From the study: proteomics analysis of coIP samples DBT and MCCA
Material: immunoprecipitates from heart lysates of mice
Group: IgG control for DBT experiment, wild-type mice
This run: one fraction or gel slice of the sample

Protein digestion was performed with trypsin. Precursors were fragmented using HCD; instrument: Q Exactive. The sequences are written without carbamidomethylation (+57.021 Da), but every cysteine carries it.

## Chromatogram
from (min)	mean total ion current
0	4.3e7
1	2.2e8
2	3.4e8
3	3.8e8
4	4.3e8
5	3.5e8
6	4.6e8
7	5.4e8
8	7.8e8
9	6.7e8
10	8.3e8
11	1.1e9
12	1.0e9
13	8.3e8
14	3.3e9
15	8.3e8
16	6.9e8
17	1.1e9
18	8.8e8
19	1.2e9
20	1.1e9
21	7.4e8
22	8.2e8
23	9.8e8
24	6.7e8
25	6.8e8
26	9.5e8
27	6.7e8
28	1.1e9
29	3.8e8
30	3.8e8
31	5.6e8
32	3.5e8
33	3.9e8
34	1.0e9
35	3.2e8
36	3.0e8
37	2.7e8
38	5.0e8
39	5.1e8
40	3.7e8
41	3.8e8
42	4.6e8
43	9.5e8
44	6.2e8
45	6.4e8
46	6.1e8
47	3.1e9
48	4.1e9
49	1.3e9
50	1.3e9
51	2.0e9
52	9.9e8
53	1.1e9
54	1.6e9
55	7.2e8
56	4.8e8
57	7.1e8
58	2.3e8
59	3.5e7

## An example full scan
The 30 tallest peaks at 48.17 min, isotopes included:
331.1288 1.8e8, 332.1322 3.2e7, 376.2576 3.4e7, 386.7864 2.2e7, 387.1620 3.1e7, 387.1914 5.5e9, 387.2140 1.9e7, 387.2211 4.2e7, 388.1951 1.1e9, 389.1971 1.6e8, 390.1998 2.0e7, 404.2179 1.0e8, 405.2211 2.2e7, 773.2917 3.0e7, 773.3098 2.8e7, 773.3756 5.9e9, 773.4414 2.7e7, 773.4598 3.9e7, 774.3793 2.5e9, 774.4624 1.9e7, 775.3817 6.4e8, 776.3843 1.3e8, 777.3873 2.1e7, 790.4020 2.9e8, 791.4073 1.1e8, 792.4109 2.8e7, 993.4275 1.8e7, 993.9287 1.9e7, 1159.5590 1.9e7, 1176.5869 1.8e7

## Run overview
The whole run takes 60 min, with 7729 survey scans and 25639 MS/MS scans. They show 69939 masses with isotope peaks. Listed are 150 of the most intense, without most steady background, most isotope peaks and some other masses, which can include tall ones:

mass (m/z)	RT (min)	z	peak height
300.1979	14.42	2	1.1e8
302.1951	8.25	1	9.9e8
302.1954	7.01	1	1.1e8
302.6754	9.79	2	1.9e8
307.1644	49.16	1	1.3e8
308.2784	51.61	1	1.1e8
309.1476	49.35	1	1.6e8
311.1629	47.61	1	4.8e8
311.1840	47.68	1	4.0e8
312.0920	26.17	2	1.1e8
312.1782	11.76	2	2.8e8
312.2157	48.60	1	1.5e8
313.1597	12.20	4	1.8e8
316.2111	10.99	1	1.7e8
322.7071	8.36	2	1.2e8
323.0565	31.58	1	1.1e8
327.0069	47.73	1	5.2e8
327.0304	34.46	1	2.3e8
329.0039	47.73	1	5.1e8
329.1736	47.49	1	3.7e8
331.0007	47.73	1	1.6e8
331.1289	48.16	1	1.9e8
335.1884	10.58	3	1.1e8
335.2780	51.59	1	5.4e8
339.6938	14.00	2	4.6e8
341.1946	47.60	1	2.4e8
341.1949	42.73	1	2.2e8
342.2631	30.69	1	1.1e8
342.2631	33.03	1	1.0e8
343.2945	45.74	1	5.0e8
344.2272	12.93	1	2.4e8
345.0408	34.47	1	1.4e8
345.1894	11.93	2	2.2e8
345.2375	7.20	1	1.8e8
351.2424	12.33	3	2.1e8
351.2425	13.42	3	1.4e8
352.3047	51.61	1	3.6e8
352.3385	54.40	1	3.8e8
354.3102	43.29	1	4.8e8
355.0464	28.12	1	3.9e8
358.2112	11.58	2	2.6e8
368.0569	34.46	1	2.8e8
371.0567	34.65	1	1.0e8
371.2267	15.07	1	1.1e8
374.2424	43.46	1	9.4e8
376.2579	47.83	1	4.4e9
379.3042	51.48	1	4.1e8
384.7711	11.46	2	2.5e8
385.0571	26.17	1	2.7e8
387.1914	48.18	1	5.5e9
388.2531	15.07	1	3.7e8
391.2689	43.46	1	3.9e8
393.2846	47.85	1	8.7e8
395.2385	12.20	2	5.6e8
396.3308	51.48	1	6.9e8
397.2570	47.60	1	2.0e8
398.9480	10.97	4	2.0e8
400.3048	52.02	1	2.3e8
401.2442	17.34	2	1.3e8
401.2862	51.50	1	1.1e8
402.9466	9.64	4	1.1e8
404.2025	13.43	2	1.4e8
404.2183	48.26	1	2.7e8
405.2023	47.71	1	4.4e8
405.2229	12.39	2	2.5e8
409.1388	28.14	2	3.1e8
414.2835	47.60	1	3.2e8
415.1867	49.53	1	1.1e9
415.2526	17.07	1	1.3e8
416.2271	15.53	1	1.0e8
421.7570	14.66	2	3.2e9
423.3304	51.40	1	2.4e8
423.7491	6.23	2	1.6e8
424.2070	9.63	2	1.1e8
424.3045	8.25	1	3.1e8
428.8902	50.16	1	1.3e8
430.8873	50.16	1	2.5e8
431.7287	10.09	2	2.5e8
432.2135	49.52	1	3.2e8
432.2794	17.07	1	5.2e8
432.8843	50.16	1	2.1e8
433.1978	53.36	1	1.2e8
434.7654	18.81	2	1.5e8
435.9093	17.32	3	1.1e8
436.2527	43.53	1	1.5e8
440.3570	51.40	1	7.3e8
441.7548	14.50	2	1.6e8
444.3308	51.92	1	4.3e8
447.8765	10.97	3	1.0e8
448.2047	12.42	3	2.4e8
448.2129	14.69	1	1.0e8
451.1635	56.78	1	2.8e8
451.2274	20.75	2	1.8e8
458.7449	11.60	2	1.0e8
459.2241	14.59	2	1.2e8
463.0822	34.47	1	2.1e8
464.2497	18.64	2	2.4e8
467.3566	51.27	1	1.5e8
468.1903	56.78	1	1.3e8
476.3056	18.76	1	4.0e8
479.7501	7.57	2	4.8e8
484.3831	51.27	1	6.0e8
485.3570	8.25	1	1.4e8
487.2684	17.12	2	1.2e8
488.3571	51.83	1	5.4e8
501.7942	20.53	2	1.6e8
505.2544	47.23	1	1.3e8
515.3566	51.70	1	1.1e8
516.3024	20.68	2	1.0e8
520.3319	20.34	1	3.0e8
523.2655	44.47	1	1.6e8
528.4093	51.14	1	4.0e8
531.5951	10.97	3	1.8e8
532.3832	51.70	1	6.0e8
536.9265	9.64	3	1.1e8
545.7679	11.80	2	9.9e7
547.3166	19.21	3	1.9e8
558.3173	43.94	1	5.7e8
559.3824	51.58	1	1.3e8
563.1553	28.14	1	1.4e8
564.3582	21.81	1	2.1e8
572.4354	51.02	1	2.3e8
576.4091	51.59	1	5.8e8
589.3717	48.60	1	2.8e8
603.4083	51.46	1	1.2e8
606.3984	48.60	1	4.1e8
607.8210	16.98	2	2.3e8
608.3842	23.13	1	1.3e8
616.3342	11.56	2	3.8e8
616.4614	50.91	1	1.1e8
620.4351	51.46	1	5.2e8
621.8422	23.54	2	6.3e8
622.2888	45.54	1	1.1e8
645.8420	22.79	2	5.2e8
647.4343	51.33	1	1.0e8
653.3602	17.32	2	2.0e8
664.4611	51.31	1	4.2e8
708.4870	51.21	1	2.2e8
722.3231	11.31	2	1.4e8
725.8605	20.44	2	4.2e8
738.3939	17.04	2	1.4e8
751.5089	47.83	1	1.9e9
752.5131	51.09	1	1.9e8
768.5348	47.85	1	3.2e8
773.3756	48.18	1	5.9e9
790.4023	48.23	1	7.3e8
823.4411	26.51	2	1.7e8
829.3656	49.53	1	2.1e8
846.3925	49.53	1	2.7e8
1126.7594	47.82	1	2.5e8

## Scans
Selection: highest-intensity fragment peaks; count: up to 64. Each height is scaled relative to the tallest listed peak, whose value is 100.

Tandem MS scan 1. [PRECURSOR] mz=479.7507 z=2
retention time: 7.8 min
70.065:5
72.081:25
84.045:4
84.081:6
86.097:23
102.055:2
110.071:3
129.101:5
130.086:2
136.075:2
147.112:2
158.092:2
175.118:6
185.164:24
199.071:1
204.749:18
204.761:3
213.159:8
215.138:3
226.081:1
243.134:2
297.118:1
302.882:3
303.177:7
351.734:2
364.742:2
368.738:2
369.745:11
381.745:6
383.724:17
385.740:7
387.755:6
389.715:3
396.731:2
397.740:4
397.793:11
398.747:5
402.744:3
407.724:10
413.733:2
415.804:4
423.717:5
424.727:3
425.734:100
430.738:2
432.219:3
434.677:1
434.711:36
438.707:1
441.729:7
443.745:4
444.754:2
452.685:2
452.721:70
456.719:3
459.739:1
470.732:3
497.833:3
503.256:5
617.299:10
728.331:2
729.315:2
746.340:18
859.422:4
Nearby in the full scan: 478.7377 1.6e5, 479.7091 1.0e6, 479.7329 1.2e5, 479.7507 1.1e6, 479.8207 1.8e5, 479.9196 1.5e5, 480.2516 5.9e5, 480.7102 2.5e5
Top candidate: VLENAEGAR
Assignment confidence: very high, 99%
Alternative assignments: -
Labelled peaks:
ion	m/z
imm(V)	72.081
a2	185.164
imm(L/I)	86.097
y7	746.340
y6	617.299
b2	213.159
y3	303.177
y1	175.118
y5	503.256
y8	859.422
imm(E-H2O)	84.045
y4	432.219
imm(E)	102.055
y7-H2O	728.331
y1-NH3	158.092
y7-NH3	729.315

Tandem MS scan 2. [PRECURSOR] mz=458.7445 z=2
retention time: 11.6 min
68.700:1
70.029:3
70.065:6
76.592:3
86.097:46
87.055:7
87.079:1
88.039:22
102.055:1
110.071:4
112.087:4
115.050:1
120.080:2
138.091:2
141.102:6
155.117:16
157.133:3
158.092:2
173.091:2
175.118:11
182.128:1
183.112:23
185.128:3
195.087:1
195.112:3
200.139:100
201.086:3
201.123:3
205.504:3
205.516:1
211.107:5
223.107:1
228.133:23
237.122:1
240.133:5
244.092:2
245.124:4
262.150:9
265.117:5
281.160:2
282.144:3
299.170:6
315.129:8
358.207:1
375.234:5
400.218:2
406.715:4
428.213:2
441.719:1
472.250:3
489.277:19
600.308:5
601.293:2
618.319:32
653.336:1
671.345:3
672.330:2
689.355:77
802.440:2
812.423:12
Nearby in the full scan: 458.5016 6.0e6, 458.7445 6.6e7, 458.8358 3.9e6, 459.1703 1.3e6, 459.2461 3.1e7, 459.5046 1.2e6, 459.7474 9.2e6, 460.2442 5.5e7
Top candidate: NLAENISR
Assignment confidence: very high, 99%
Alternative assignments: -
Labelled peaks:
ion	m/z
a2	200.139
y6	689.355
imm(L/I)	86.097
y5	618.319
int(IS-H2O)	183.112
b2	228.133
y4	489.277
y1	175.118
y2	262.150
int(AEN)	315.129
a1	87.055
b3	299.170
y3	375.234
b2-NH3	211.107
y5-H2O	600.308
y2-NH3	245.124
imm(R-NH3)	112.087
int(LA-CO)	157.133
y6-H2O	671.345
int(AE)	201.086
b3-NH3	282.144
int(IS)	201.123
int(LA)	185.128
y4-NH3	472.250
y1-NH3	158.092
b4	428.213
a4	400.218
int(EN)	244.092
b3-H2O	281.160
y6-NH3	672.330
y5-NH3	601.293
y7	802.440
int(AE-CO)	173.091
y3-NH3	358.207
imm(E)	102.055

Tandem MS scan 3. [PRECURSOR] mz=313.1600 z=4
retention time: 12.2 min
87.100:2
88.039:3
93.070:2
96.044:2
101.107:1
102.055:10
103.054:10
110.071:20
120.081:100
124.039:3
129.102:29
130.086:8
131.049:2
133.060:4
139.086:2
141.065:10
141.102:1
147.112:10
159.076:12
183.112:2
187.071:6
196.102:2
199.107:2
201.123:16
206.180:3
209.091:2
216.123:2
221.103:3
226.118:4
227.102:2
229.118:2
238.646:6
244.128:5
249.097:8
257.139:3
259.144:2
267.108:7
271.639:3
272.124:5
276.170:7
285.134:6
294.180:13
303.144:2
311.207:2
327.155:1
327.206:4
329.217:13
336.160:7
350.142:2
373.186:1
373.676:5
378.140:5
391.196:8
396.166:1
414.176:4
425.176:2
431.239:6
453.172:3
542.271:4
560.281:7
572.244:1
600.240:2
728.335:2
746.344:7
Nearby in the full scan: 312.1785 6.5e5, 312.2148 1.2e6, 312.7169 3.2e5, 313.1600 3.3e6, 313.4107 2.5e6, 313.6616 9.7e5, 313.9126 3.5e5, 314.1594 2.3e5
Top candidate: FKDLGEEHFK
Assignment confidence: very high, 99%
Alternative assignments: -
Labelled peaks:
ion	m/z
imm(F)	120.081
y1-H2O	129.102
imm(H)	110.071
int(DL-CO)	201.123
y2	294.180
int(GE-CO)	159.076
imm(E)	102.055
y1	147.112
int(EH-H2O)	249.097
b3	391.196
y1-NH3	130.086
int(EH)	267.108
y5-H2O(2+)	336.160
b2	276.170
y4	560.281
y6	746.344
int(GE)	187.071
y3	431.239
int(HF)	285.134
b4-NH3(2+)	244.128
y6(2+)	373.676
y4-H2O	542.271
int(EHF)	414.176
int(GEEH)	453.172
int(HF-CO)	257.139
y4-H2O(2+)	271.639
imm(D)	88.039
y3(2+)	216.123
b3(2+)	196.102
int(DL)	229.118
b2-NH3	259.144
y6-H2O	728.335
imm(K)	101.107
int(EHF-H2O)	396.166
b3-H2O	373.186

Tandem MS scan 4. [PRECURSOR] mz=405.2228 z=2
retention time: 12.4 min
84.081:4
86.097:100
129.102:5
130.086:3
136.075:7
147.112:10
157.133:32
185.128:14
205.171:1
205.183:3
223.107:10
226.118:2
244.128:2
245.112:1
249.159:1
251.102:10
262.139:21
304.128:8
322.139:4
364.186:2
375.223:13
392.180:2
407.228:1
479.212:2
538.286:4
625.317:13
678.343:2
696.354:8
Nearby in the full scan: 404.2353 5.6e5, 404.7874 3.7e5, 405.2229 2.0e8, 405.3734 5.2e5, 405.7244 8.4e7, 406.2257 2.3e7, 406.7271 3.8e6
Top candidate: LASYLDK
Assignment confidence: very high, 99%
Alternative assignments: -
Labelled peaks:
ion	m/z
imm(L/I)	86.097
a2	157.133
y2	262.139
b2	185.128
y5	625.317
y3	375.223
int(SY)	251.102
int(SY-CO)	223.107
y1	147.112
y6	696.354
int(ASY-H2O)	304.128
imm(Y)	136.075
y1-H2O	129.102
int(ASY)	322.139
y4	538.286
imm(K-NH3)	84.081
y1-NH3	130.086
y2-H2O	244.128
y6-H2O	678.343
int(YLD)	392.180
int(SYL)	364.186
int(SYLD)	479.212
y2-NH3	245.112

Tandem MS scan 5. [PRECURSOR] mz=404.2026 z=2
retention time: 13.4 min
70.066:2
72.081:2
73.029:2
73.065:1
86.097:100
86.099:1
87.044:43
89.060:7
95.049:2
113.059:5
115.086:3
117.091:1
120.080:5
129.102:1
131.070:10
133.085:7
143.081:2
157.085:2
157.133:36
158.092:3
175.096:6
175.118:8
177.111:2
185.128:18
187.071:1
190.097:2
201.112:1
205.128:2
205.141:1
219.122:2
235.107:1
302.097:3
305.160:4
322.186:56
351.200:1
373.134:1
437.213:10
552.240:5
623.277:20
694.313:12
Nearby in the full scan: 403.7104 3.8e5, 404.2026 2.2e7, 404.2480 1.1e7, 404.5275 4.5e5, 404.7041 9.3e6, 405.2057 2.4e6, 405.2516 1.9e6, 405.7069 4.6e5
Top candidate: LAADDFR
Assignment confidence: very high, 99%
Alternative assignments: -
Labelled peaks:
ion	m/z
imm(L/I)	86.097
y2	322.186
a2	157.133
y5	623.277
b2	185.128
y6	694.313
y3	437.213
y1	175.118
imm(F)	120.080
y4	552.240
y2-NH3	305.160
int(ADD)	302.097
int(AA-CO)	115.086
y1-NH3	158.092
int(AA)	143.081
int(AADD)	373.134
int(AD)	187.071

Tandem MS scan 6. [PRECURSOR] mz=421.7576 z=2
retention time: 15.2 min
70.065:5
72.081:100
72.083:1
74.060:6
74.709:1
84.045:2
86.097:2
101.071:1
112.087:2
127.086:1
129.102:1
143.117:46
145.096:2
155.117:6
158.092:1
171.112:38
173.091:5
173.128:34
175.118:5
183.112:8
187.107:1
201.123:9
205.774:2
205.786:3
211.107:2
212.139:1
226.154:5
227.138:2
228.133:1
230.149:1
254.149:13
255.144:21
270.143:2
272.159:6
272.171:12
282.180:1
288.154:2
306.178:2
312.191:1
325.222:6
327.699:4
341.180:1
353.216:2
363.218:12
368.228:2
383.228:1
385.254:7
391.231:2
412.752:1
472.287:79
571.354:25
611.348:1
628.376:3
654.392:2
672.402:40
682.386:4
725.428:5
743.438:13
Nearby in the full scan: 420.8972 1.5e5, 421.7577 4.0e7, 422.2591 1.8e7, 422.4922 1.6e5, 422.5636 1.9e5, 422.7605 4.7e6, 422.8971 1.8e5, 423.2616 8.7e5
Top candidate: VATVSLPR
Assignment confidence: very high, 99%
Alternative assignments: -
Labelled peaks:
ion	m/z
imm(V)	72.081
y4	472.287
a2	143.117
y6	672.402
b2	171.112
int(TV-CO)	173.128
y2-NH3	255.144
b3-H2O	254.149
y7	743.438
y7-H2O(2+)	363.218
y2	272.171
int(TV)	201.123
int(TV-H2O)	183.112
y3	385.254
b3	272.159
imm(T)	74.060
y1	175.118
imm(P)	70.065
int(AT)	173.091
y7-H2O	725.428
y6-H2O(2+)	327.699
imm(L/I)	86.097
int(AT-CO)	145.096
int(TVS-H2O)	270.143
b4-H2O	353.216
y3-NH3	368.228
y6-H2O	654.392
int(TVS)	288.154
imm(R-NH3)	112.087
y1-NH3	158.092
int(VS)	187.107
parent-H2O(2+)	412.752
y4-NH3(2+)	228.133

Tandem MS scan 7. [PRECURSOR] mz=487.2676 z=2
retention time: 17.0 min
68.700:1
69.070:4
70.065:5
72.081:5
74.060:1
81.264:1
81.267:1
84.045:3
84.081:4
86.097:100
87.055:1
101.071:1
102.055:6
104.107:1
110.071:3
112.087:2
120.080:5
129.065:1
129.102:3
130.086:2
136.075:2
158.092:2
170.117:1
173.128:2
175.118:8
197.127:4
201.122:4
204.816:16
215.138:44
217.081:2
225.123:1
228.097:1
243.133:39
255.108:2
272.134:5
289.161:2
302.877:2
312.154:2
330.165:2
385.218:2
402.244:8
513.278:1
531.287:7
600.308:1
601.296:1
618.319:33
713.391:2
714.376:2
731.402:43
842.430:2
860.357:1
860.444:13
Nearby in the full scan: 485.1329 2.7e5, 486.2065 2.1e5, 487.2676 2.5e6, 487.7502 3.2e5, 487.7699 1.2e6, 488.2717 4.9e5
Top candidate: IEISELNR
Assignment confidence: very high, 99%
Alternative assignments: -
Labelled peaks:
ion	m/z
imm(L/I)	86.097
a2	215.138
y6	731.402
b2	243.133
y5	618.319
y7	860.444
y1	175.118
y3	402.244
y4	531.287
imm(E)	102.055
y2-NH3	272.134
int(IS)	201.122
imm(E-H2O)	84.045
int(EIS)	330.165
y2	289.161
int(EIS-H2O)	312.154
imm(R-NH3)	112.087
int(IS-CO)	173.128
y3-NH3	385.218
int(SE)	217.081
y1-NH3	158.092
y7-H2O	842.430
y6-H2O	713.391
y6-NH3	714.376
y5-H2O	600.308
y4-H2O	513.278
b2-H2O	225.123
y5-NH3	601.296
imm(N)	87.055

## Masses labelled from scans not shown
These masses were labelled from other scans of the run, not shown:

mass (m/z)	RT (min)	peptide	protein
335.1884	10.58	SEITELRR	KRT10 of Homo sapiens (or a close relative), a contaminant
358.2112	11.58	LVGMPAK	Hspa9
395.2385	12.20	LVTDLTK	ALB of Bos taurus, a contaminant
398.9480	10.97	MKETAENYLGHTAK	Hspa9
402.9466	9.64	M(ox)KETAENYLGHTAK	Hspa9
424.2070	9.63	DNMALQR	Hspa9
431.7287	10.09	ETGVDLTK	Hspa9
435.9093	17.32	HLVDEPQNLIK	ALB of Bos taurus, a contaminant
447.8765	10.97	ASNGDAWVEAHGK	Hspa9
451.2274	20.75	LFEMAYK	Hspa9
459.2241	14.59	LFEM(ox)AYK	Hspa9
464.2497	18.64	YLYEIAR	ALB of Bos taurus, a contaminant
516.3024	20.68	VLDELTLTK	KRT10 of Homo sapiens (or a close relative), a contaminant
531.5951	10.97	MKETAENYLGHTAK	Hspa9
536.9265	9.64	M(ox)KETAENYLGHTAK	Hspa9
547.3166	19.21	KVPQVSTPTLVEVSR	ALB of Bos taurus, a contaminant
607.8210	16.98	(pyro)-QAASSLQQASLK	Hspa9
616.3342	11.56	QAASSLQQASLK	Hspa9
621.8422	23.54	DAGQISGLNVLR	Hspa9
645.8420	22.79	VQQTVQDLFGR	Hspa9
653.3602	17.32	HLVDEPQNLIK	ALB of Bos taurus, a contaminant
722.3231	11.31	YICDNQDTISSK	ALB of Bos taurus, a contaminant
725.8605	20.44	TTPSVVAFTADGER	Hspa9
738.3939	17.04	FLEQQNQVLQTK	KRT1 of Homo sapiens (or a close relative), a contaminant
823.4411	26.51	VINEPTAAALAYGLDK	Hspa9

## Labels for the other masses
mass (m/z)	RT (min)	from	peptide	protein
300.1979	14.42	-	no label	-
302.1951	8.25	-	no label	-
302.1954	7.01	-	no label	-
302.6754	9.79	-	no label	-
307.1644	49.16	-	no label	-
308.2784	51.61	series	probably a PEG-type polymer or detergent, in a series 44.026 Da apart in neutral mass	-
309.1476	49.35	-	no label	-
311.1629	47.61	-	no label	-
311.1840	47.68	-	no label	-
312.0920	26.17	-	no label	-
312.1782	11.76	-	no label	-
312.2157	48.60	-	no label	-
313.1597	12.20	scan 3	FKDLGEEHFK	ALB of Bos taurus, a contaminant
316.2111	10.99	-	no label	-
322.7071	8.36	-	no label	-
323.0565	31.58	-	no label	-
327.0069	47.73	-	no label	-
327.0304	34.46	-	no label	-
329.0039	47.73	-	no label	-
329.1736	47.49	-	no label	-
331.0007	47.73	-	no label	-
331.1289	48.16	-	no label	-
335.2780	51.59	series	probably a PEG-type polymer or detergent, in a series 44.026 Da apart in neutral mass	-
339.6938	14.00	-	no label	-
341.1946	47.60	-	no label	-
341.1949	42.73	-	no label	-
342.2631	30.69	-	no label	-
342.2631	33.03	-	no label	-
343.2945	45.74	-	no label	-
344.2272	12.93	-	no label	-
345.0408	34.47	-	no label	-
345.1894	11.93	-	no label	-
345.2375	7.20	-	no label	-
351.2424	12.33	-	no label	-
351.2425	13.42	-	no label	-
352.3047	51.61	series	probably a PEG-type polymer or detergent, in a series 44.026 Da apart in neutral mass	-
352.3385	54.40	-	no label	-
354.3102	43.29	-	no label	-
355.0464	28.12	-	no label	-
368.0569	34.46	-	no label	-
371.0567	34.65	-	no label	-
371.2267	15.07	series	probably a PEG-type polymer or detergent, in a series 44.026 Da apart in neutral mass	-
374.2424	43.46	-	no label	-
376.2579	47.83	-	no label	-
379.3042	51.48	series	probably a PEG-type polymer or detergent, in a series 44.026 Da apart in neutral mass	-
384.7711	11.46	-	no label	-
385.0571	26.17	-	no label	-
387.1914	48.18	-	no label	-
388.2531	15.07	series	probably a PEG-type polymer or detergent, in a series 44.026 Da apart in neutral mass	-
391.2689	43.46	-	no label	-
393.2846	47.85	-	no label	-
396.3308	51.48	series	probably a PEG-type polymer or detergent, in a series 44.026 Da apart in neutral mass	-
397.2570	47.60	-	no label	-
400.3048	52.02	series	probably a PEG-type polymer or detergent, in a series 44.026 Da apart in neutral mass	-
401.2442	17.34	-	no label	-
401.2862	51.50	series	probably a PEG-type polymer or detergent, in a series 44.026 Da apart in neutral mass	-
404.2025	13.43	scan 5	LAADDFR	KRT10 of Homo sapiens (or a close relative), a contaminant
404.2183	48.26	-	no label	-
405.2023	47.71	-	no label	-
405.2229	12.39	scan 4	LASYLDK	KRT9 of Homo sapiens (or a close relative), a contaminant
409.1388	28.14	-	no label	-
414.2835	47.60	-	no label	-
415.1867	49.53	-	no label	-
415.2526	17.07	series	probably a PEG-type polymer or detergent, in a series 44.026 Da apart in neutral mass	-
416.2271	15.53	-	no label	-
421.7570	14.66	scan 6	VATVSLPR	Trypsin (P00761) of Sus scrofa, a contaminant
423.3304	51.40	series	probably a PEG-type polymer or detergent, in a series 44.026 Da apart in neutral mass	-
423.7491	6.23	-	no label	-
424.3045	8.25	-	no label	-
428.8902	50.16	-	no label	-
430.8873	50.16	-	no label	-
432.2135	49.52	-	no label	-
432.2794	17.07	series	probably a PEG-type polymer or detergent, in a series 44.026 Da apart in neutral mass	-
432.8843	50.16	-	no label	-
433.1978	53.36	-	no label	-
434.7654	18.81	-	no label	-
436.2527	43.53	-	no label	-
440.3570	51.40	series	probably a PEG-type polymer or detergent, in a series 44.026 Da apart in neutral mass	-
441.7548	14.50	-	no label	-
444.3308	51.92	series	probably a PEG-type polymer or detergent, in a series 44.026 Da apart in neutral mass	-
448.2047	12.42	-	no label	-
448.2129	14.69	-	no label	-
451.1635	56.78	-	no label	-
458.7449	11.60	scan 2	NLAENISR	Pygm (or a close relative)
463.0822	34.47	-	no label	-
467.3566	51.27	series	probably a PEG-type polymer or detergent, in a series 44.026 Da apart in neutral mass	-
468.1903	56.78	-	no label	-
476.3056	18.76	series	probably a PEG-type polymer or detergent, in a series 44.026 Da apart in neutral mass	-
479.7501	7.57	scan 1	VLENAEGAR	Hspa9
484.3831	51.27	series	probably a PEG-type polymer or detergent, in a series 44.026 Da apart in neutral mass	-
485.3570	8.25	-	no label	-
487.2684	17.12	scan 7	IEISELNR	KRT1 of Homo sapiens (or a close relative), a contaminant
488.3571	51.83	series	probably a PEG-type polymer or detergent, in a series 44.026 Da apart in neutral mass	-
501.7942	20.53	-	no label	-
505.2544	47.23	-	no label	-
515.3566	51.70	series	probably a PEG-type polymer or detergent, in a series 44.026 Da apart in neutral mass	-
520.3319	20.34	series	probably a PEG-type polymer or detergent, in a series 44.026 Da apart in neutral mass	-
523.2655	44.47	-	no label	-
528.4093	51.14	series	probably a PEG-type polymer or detergent, in a series 44.026 Da apart in neutral mass	-
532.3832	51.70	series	probably a PEG-type polymer or detergent, in a series 44.026 Da apart in neutral mass	-
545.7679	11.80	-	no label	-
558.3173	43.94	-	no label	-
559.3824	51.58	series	probably a PEG-type polymer or detergent, in a series 44.026 Da apart in neutral mass	-
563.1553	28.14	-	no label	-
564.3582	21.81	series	probably a PEG-type polymer or detergent, in a series 44.026 Da apart in neutral mass	-
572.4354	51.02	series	probably a PEG-type polymer or detergent, in a series 44.026 Da apart in neutral mass	-
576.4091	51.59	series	probably a PEG-type polymer or detergent, in a series 44.026 Da apart in neutral mass	-
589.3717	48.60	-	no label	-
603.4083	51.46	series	probably a PEG-type polymer or detergent, in a series 44.026 Da apart in neutral mass	-
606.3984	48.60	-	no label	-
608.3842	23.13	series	probably a PEG-type polymer or detergent, in a series 44.026 Da apart in neutral mass	-
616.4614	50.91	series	probably a PEG-type polymer or detergent, in a series 44.026 Da apart in neutral mass	-
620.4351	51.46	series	probably a PEG-type polymer or detergent, in a series 44.026 Da apart in neutral mass	-
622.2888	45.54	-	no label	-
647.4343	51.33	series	probably a PEG-type polymer or detergent, in a series 44.026 Da apart in neutral mass	-
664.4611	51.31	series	probably a PEG-type polymer or detergent, in a series 44.026 Da apart in neutral mass	-
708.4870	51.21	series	probably a PEG-type polymer or detergent, in a series 44.026 Da apart in neutral mass	-
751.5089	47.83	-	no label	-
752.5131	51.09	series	probably a PEG-type polymer or detergent, in a series 44.026 Da apart in neutral mass	-
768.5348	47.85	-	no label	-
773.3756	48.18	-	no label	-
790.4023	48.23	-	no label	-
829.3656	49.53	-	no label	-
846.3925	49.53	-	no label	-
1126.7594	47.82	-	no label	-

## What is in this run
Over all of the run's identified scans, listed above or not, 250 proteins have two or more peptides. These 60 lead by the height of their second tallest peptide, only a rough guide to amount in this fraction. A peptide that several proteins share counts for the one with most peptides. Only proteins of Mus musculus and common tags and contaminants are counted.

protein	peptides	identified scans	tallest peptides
Stress-70 protein, mitochondrial (Hspa9, P38647)	63	413	6.3e8 5.2e8 4.8e8
Albumin (ALB, P02769, Bos taurus), a common contaminant	57	217	5.6e8 2.9e8 2.7e8
Keratin, type II cytoskeletal 1 (KRT1, P04264, Homo sapiens), a common contaminant	46	117	1.6e8 1.4e8 1.2e8
Keratin, type I cytoskeletal 10 (KRT10, P13645, Homo sapiens), a common contaminant	32	80	1.4e8 1.1e8 1.0e8
Keratin, type I cytoskeletal 9 (KRT9, P35527, Homo sapiens), a common contaminant	27	52	2.5e8 7.5e7 3.3e7
Sarcoplasmic/endoplasmic reticulum calcium ATPase 2 (Atp2a2, O55143)	55	151	7.8e7 6.8e7 6.5e7
Glycogen phosphorylase, muscle form (Pygm, Q9WUB3)	62	130	1.0e8 6.3e7 4.7e7
Trifunctional enzyme subunit alpha, mitochondrial (Hadha, Q8BMS1)	32	84	6.1e7 5.1e7 5.1e7
ADP/ATP translocase 1 (Slc25a4, P48962)	21	35	6.9e7 5.0e7 3.6e7
Immunoglobulin heavy constant gamma 2A (Ighg2a, P01865) (or a close relative)	9	24	5.2e7 4.7e7 8.7e6
Heat shock cognate 71 kDa protein (Hspa8, P63017)	37	71	5.4e7 4.5e7 3.4e7
Keratin, type II cytoskeletal 2 epidermal (KRT2, P35908, Homo sapiens), a common contaminant	31	58	9.3e7 4.5e7 3.9e7
ATP synthase F(1) complex subunit alpha, mitochondrial (Atp5f1a, Q03265)	29	63	5.3e7 3.7e7 3.6e7
Trypsin (P00761, Sus scrofa), a common contaminant	5	47	3.2e9 3.6e7 2.5e6
Glycogen phosphorylase, brain form (Pygb, Q8CI94)	36	69	3.8e7 3.5e7 3.1e7
Heterogeneous nuclear ribonucleoprotein U (Hnrnpu, Q8VEK3)	28	57	5.0e7 3.2e7 1.8e7
Endoplasmic reticulum chaperone BiP (Hspa5, P20029)	37	72	3.2e7 3.1e7 2.3e7
Carnitine O-palmitoyltransferase 1, muscle isoform (Cpt1b, Q924X2)	29	77	7.2e7 2.9e7 2.9e7
ATP-dependent 6-phosphofructokinase, muscle type (Pfkm, P47857)	31	63	3.7e7 2.6e7 2.3e7
Immunoglobulin heavy constant mu (Ighm, P01872)	16	26	4.1e7 2.6e7 2.0e7
IgE L chain kappa (A0A0D5ZY64)	12	20	3.4e7 2.5e7 1.1e7
Glycogen [starch] synthase, muscle (Gys1, Q9Z1E4)	27	36	3.5e7 2.4e7 1.6e7
Aconitate hydratase, mitochondrial (Aco2, Q99KI0)	33	56	2.5e7 2.0e7 1.7e7
Isocitrate dehydrogenase [NADP], mitochondrial (Idh2, P54071)	25	37	2.1e7 2.0e7 2.0e7
Heterogeneous nuclear ribonucleoprotein U-like protein 1 (Hnrnpul1, Q8VDM6)	31	53	2.1e7 1.8e7 1.7e7
Electrogenic aspartate/glutamate antiporter SLC25A12, mitochondrial (Slc25a12, Q8BH59)	34	57	2.5e7 1.7e7 1.5e7
Polyadenylate-binding protein (Pabpc4, Q6PHQ9)	24	38	2.8e7 1.7e7 1.6e7
ATP synthase F(1) complex catalytic subunit beta, mitochondrial (Atp5f1b, P56480)	26	50	2.1e7 1.5e7 1.4e7
Interleukin enhancer-binding factor 3 (Ilf3, Q9Z1X4)	27	43	1.4e7 1.4e7 1.1e7
RNA-binding protein EWS (Ewsr1, Q61545)	14	38	4.2e7 1.4e7 1.1e7
LIM domain-binding protein 3 (Ldb3, Q9JKS4)	23	32	1.4e7 1.3e7 1.3e7
Actin, alpha skeletal muscle (Acta1, P68134) (or a close relative)	14	23	1.5e7 1.3e7 1.2e7
Very long-chain specific acyl-CoA dehydrogenase, mitochondrial (Acadvl, P50544)	28	42	2.0e7 1.2e7 9.6e6
Heterogeneous nuclear ribonucleoprotein Q (Syncrip, Q7TMK9)	12	16	1.5e7 1.2e7 1.2e7
Electrogenic aspartate/glutamate antiporter SLC25A13, mitochondrial (Slc25a13, Q9QXX4)	25	33	1.3e7 1.1e7 7.2e6
Succinate dehydrogenase [ubiquinone] flavoprotein subunit, mitochondrial (Sdha, Q8K2B3)	18	26	1.1e7 9.9e6 9.5e6
Glyceraldehyde-3-phosphate dehydrogenase (Gapdh, P16858)	10	17	1.1e7 9.6e6 3.0e6
Medium-chain specific acyl-CoA dehydrogenase, mitochondrial (Acadm, P45952)	12	15	1.1e7 9.1e6 7.3e6
Heterogeneous nuclear ribonucleoprotein Q (Hnrnpr, Q8VHM5)	11	15	1.2e7 9.1e6 4.8e6
Transthyretin (TTR, O46375, Bos taurus), a common contaminant	7	10	1.6e7 8.9e6 8.2e6
Protein transport protein Sec23A (Sec23a, Q01405)	26	39	1.6e7 8.7e6 8.2e6
Myosin-6 (Myh6, Q02566)	47	53	8.6e6 8.4e6 8.3e6
Keratin, type I cytoskeletal 14 (KRT14, P02533, Homo sapiens), a common contaminant	20	25	1.1e7 8.4e6 8.2e6
MICOS complex subunit Mic60 (Immt, Q8CAQ8)	30	41	9.1e6 7.9e6 7.2e6
3-ketoacyl-CoA thiolase, mitochondrial (Acaa2, Q8BWT1)	15	21	9.1e6 7.8e6 5.6e6
ATP-dependent RNA helicase DDX1 (Ddx1, Q91VR5)	23	27	7.8e6 7.6e6 6.9e6
Keratin, type II cytoskeletal 5 (KRT5, P13647, Homo sapiens), a common contaminant	20	23	9.5e6 7.6e6 7.4e6
Polyadenylate-binding protein 1 (Pabpc1, P29341)	21	35	1.0e7 6.7e6 6.0e6
ATP-dependent RNA helicase DDX3X (Ddx3x, Q62167)	21	29	7.0e6 6.7e6 6.4e6
Heat shock protein HSP 90-beta (Hsp90ab1, P11499)	16	19	9.4e6 6.7e6 4.8e6
Protein argonaute-2 (Ago2, Q8CJG0)	37	48	1.4e7 6.4e6 6.2e6
Ig-like domain-containing protein (Q9D8L4)	6	18	4.9e7 6.1e6 4.8e6
RNA-binding protein FUS (Fus, P56959)	8	9	7.3e6 6.0e6 3.6e6
Heterogeneous nuclear ribonucleoprotein L (Hnrnpl, Q8R081)	13	17	6.4e6 5.7e6 4.7e6
Long-chain-fatty-acid--CoA ligase 1 (Acsl1, P41216)	27	30	7.4e6 5.5e6 4.7e6
MAb 31C6 heavy chain (HC, A0A0B6VMB2)	14	20	9.0e6 5.5e6 2.1e6
Small ribosomal subunit protein mS39 (Ptcd3, Q14C51)	19	26	8.6e6 5.4e6 4.5e6
2-oxoglutarate dehydrogenase complex component E1 (Ogdh, Q60597)	29	35	1.1e7 5.2e6 3.8e6
Matrin-3 (Matr3, Q8K310)	26	38	7.7e6 5.1e6 4.6e6
Albumin (Alb, P07724)	14	17	5.0e6 4.9e6 2.5e6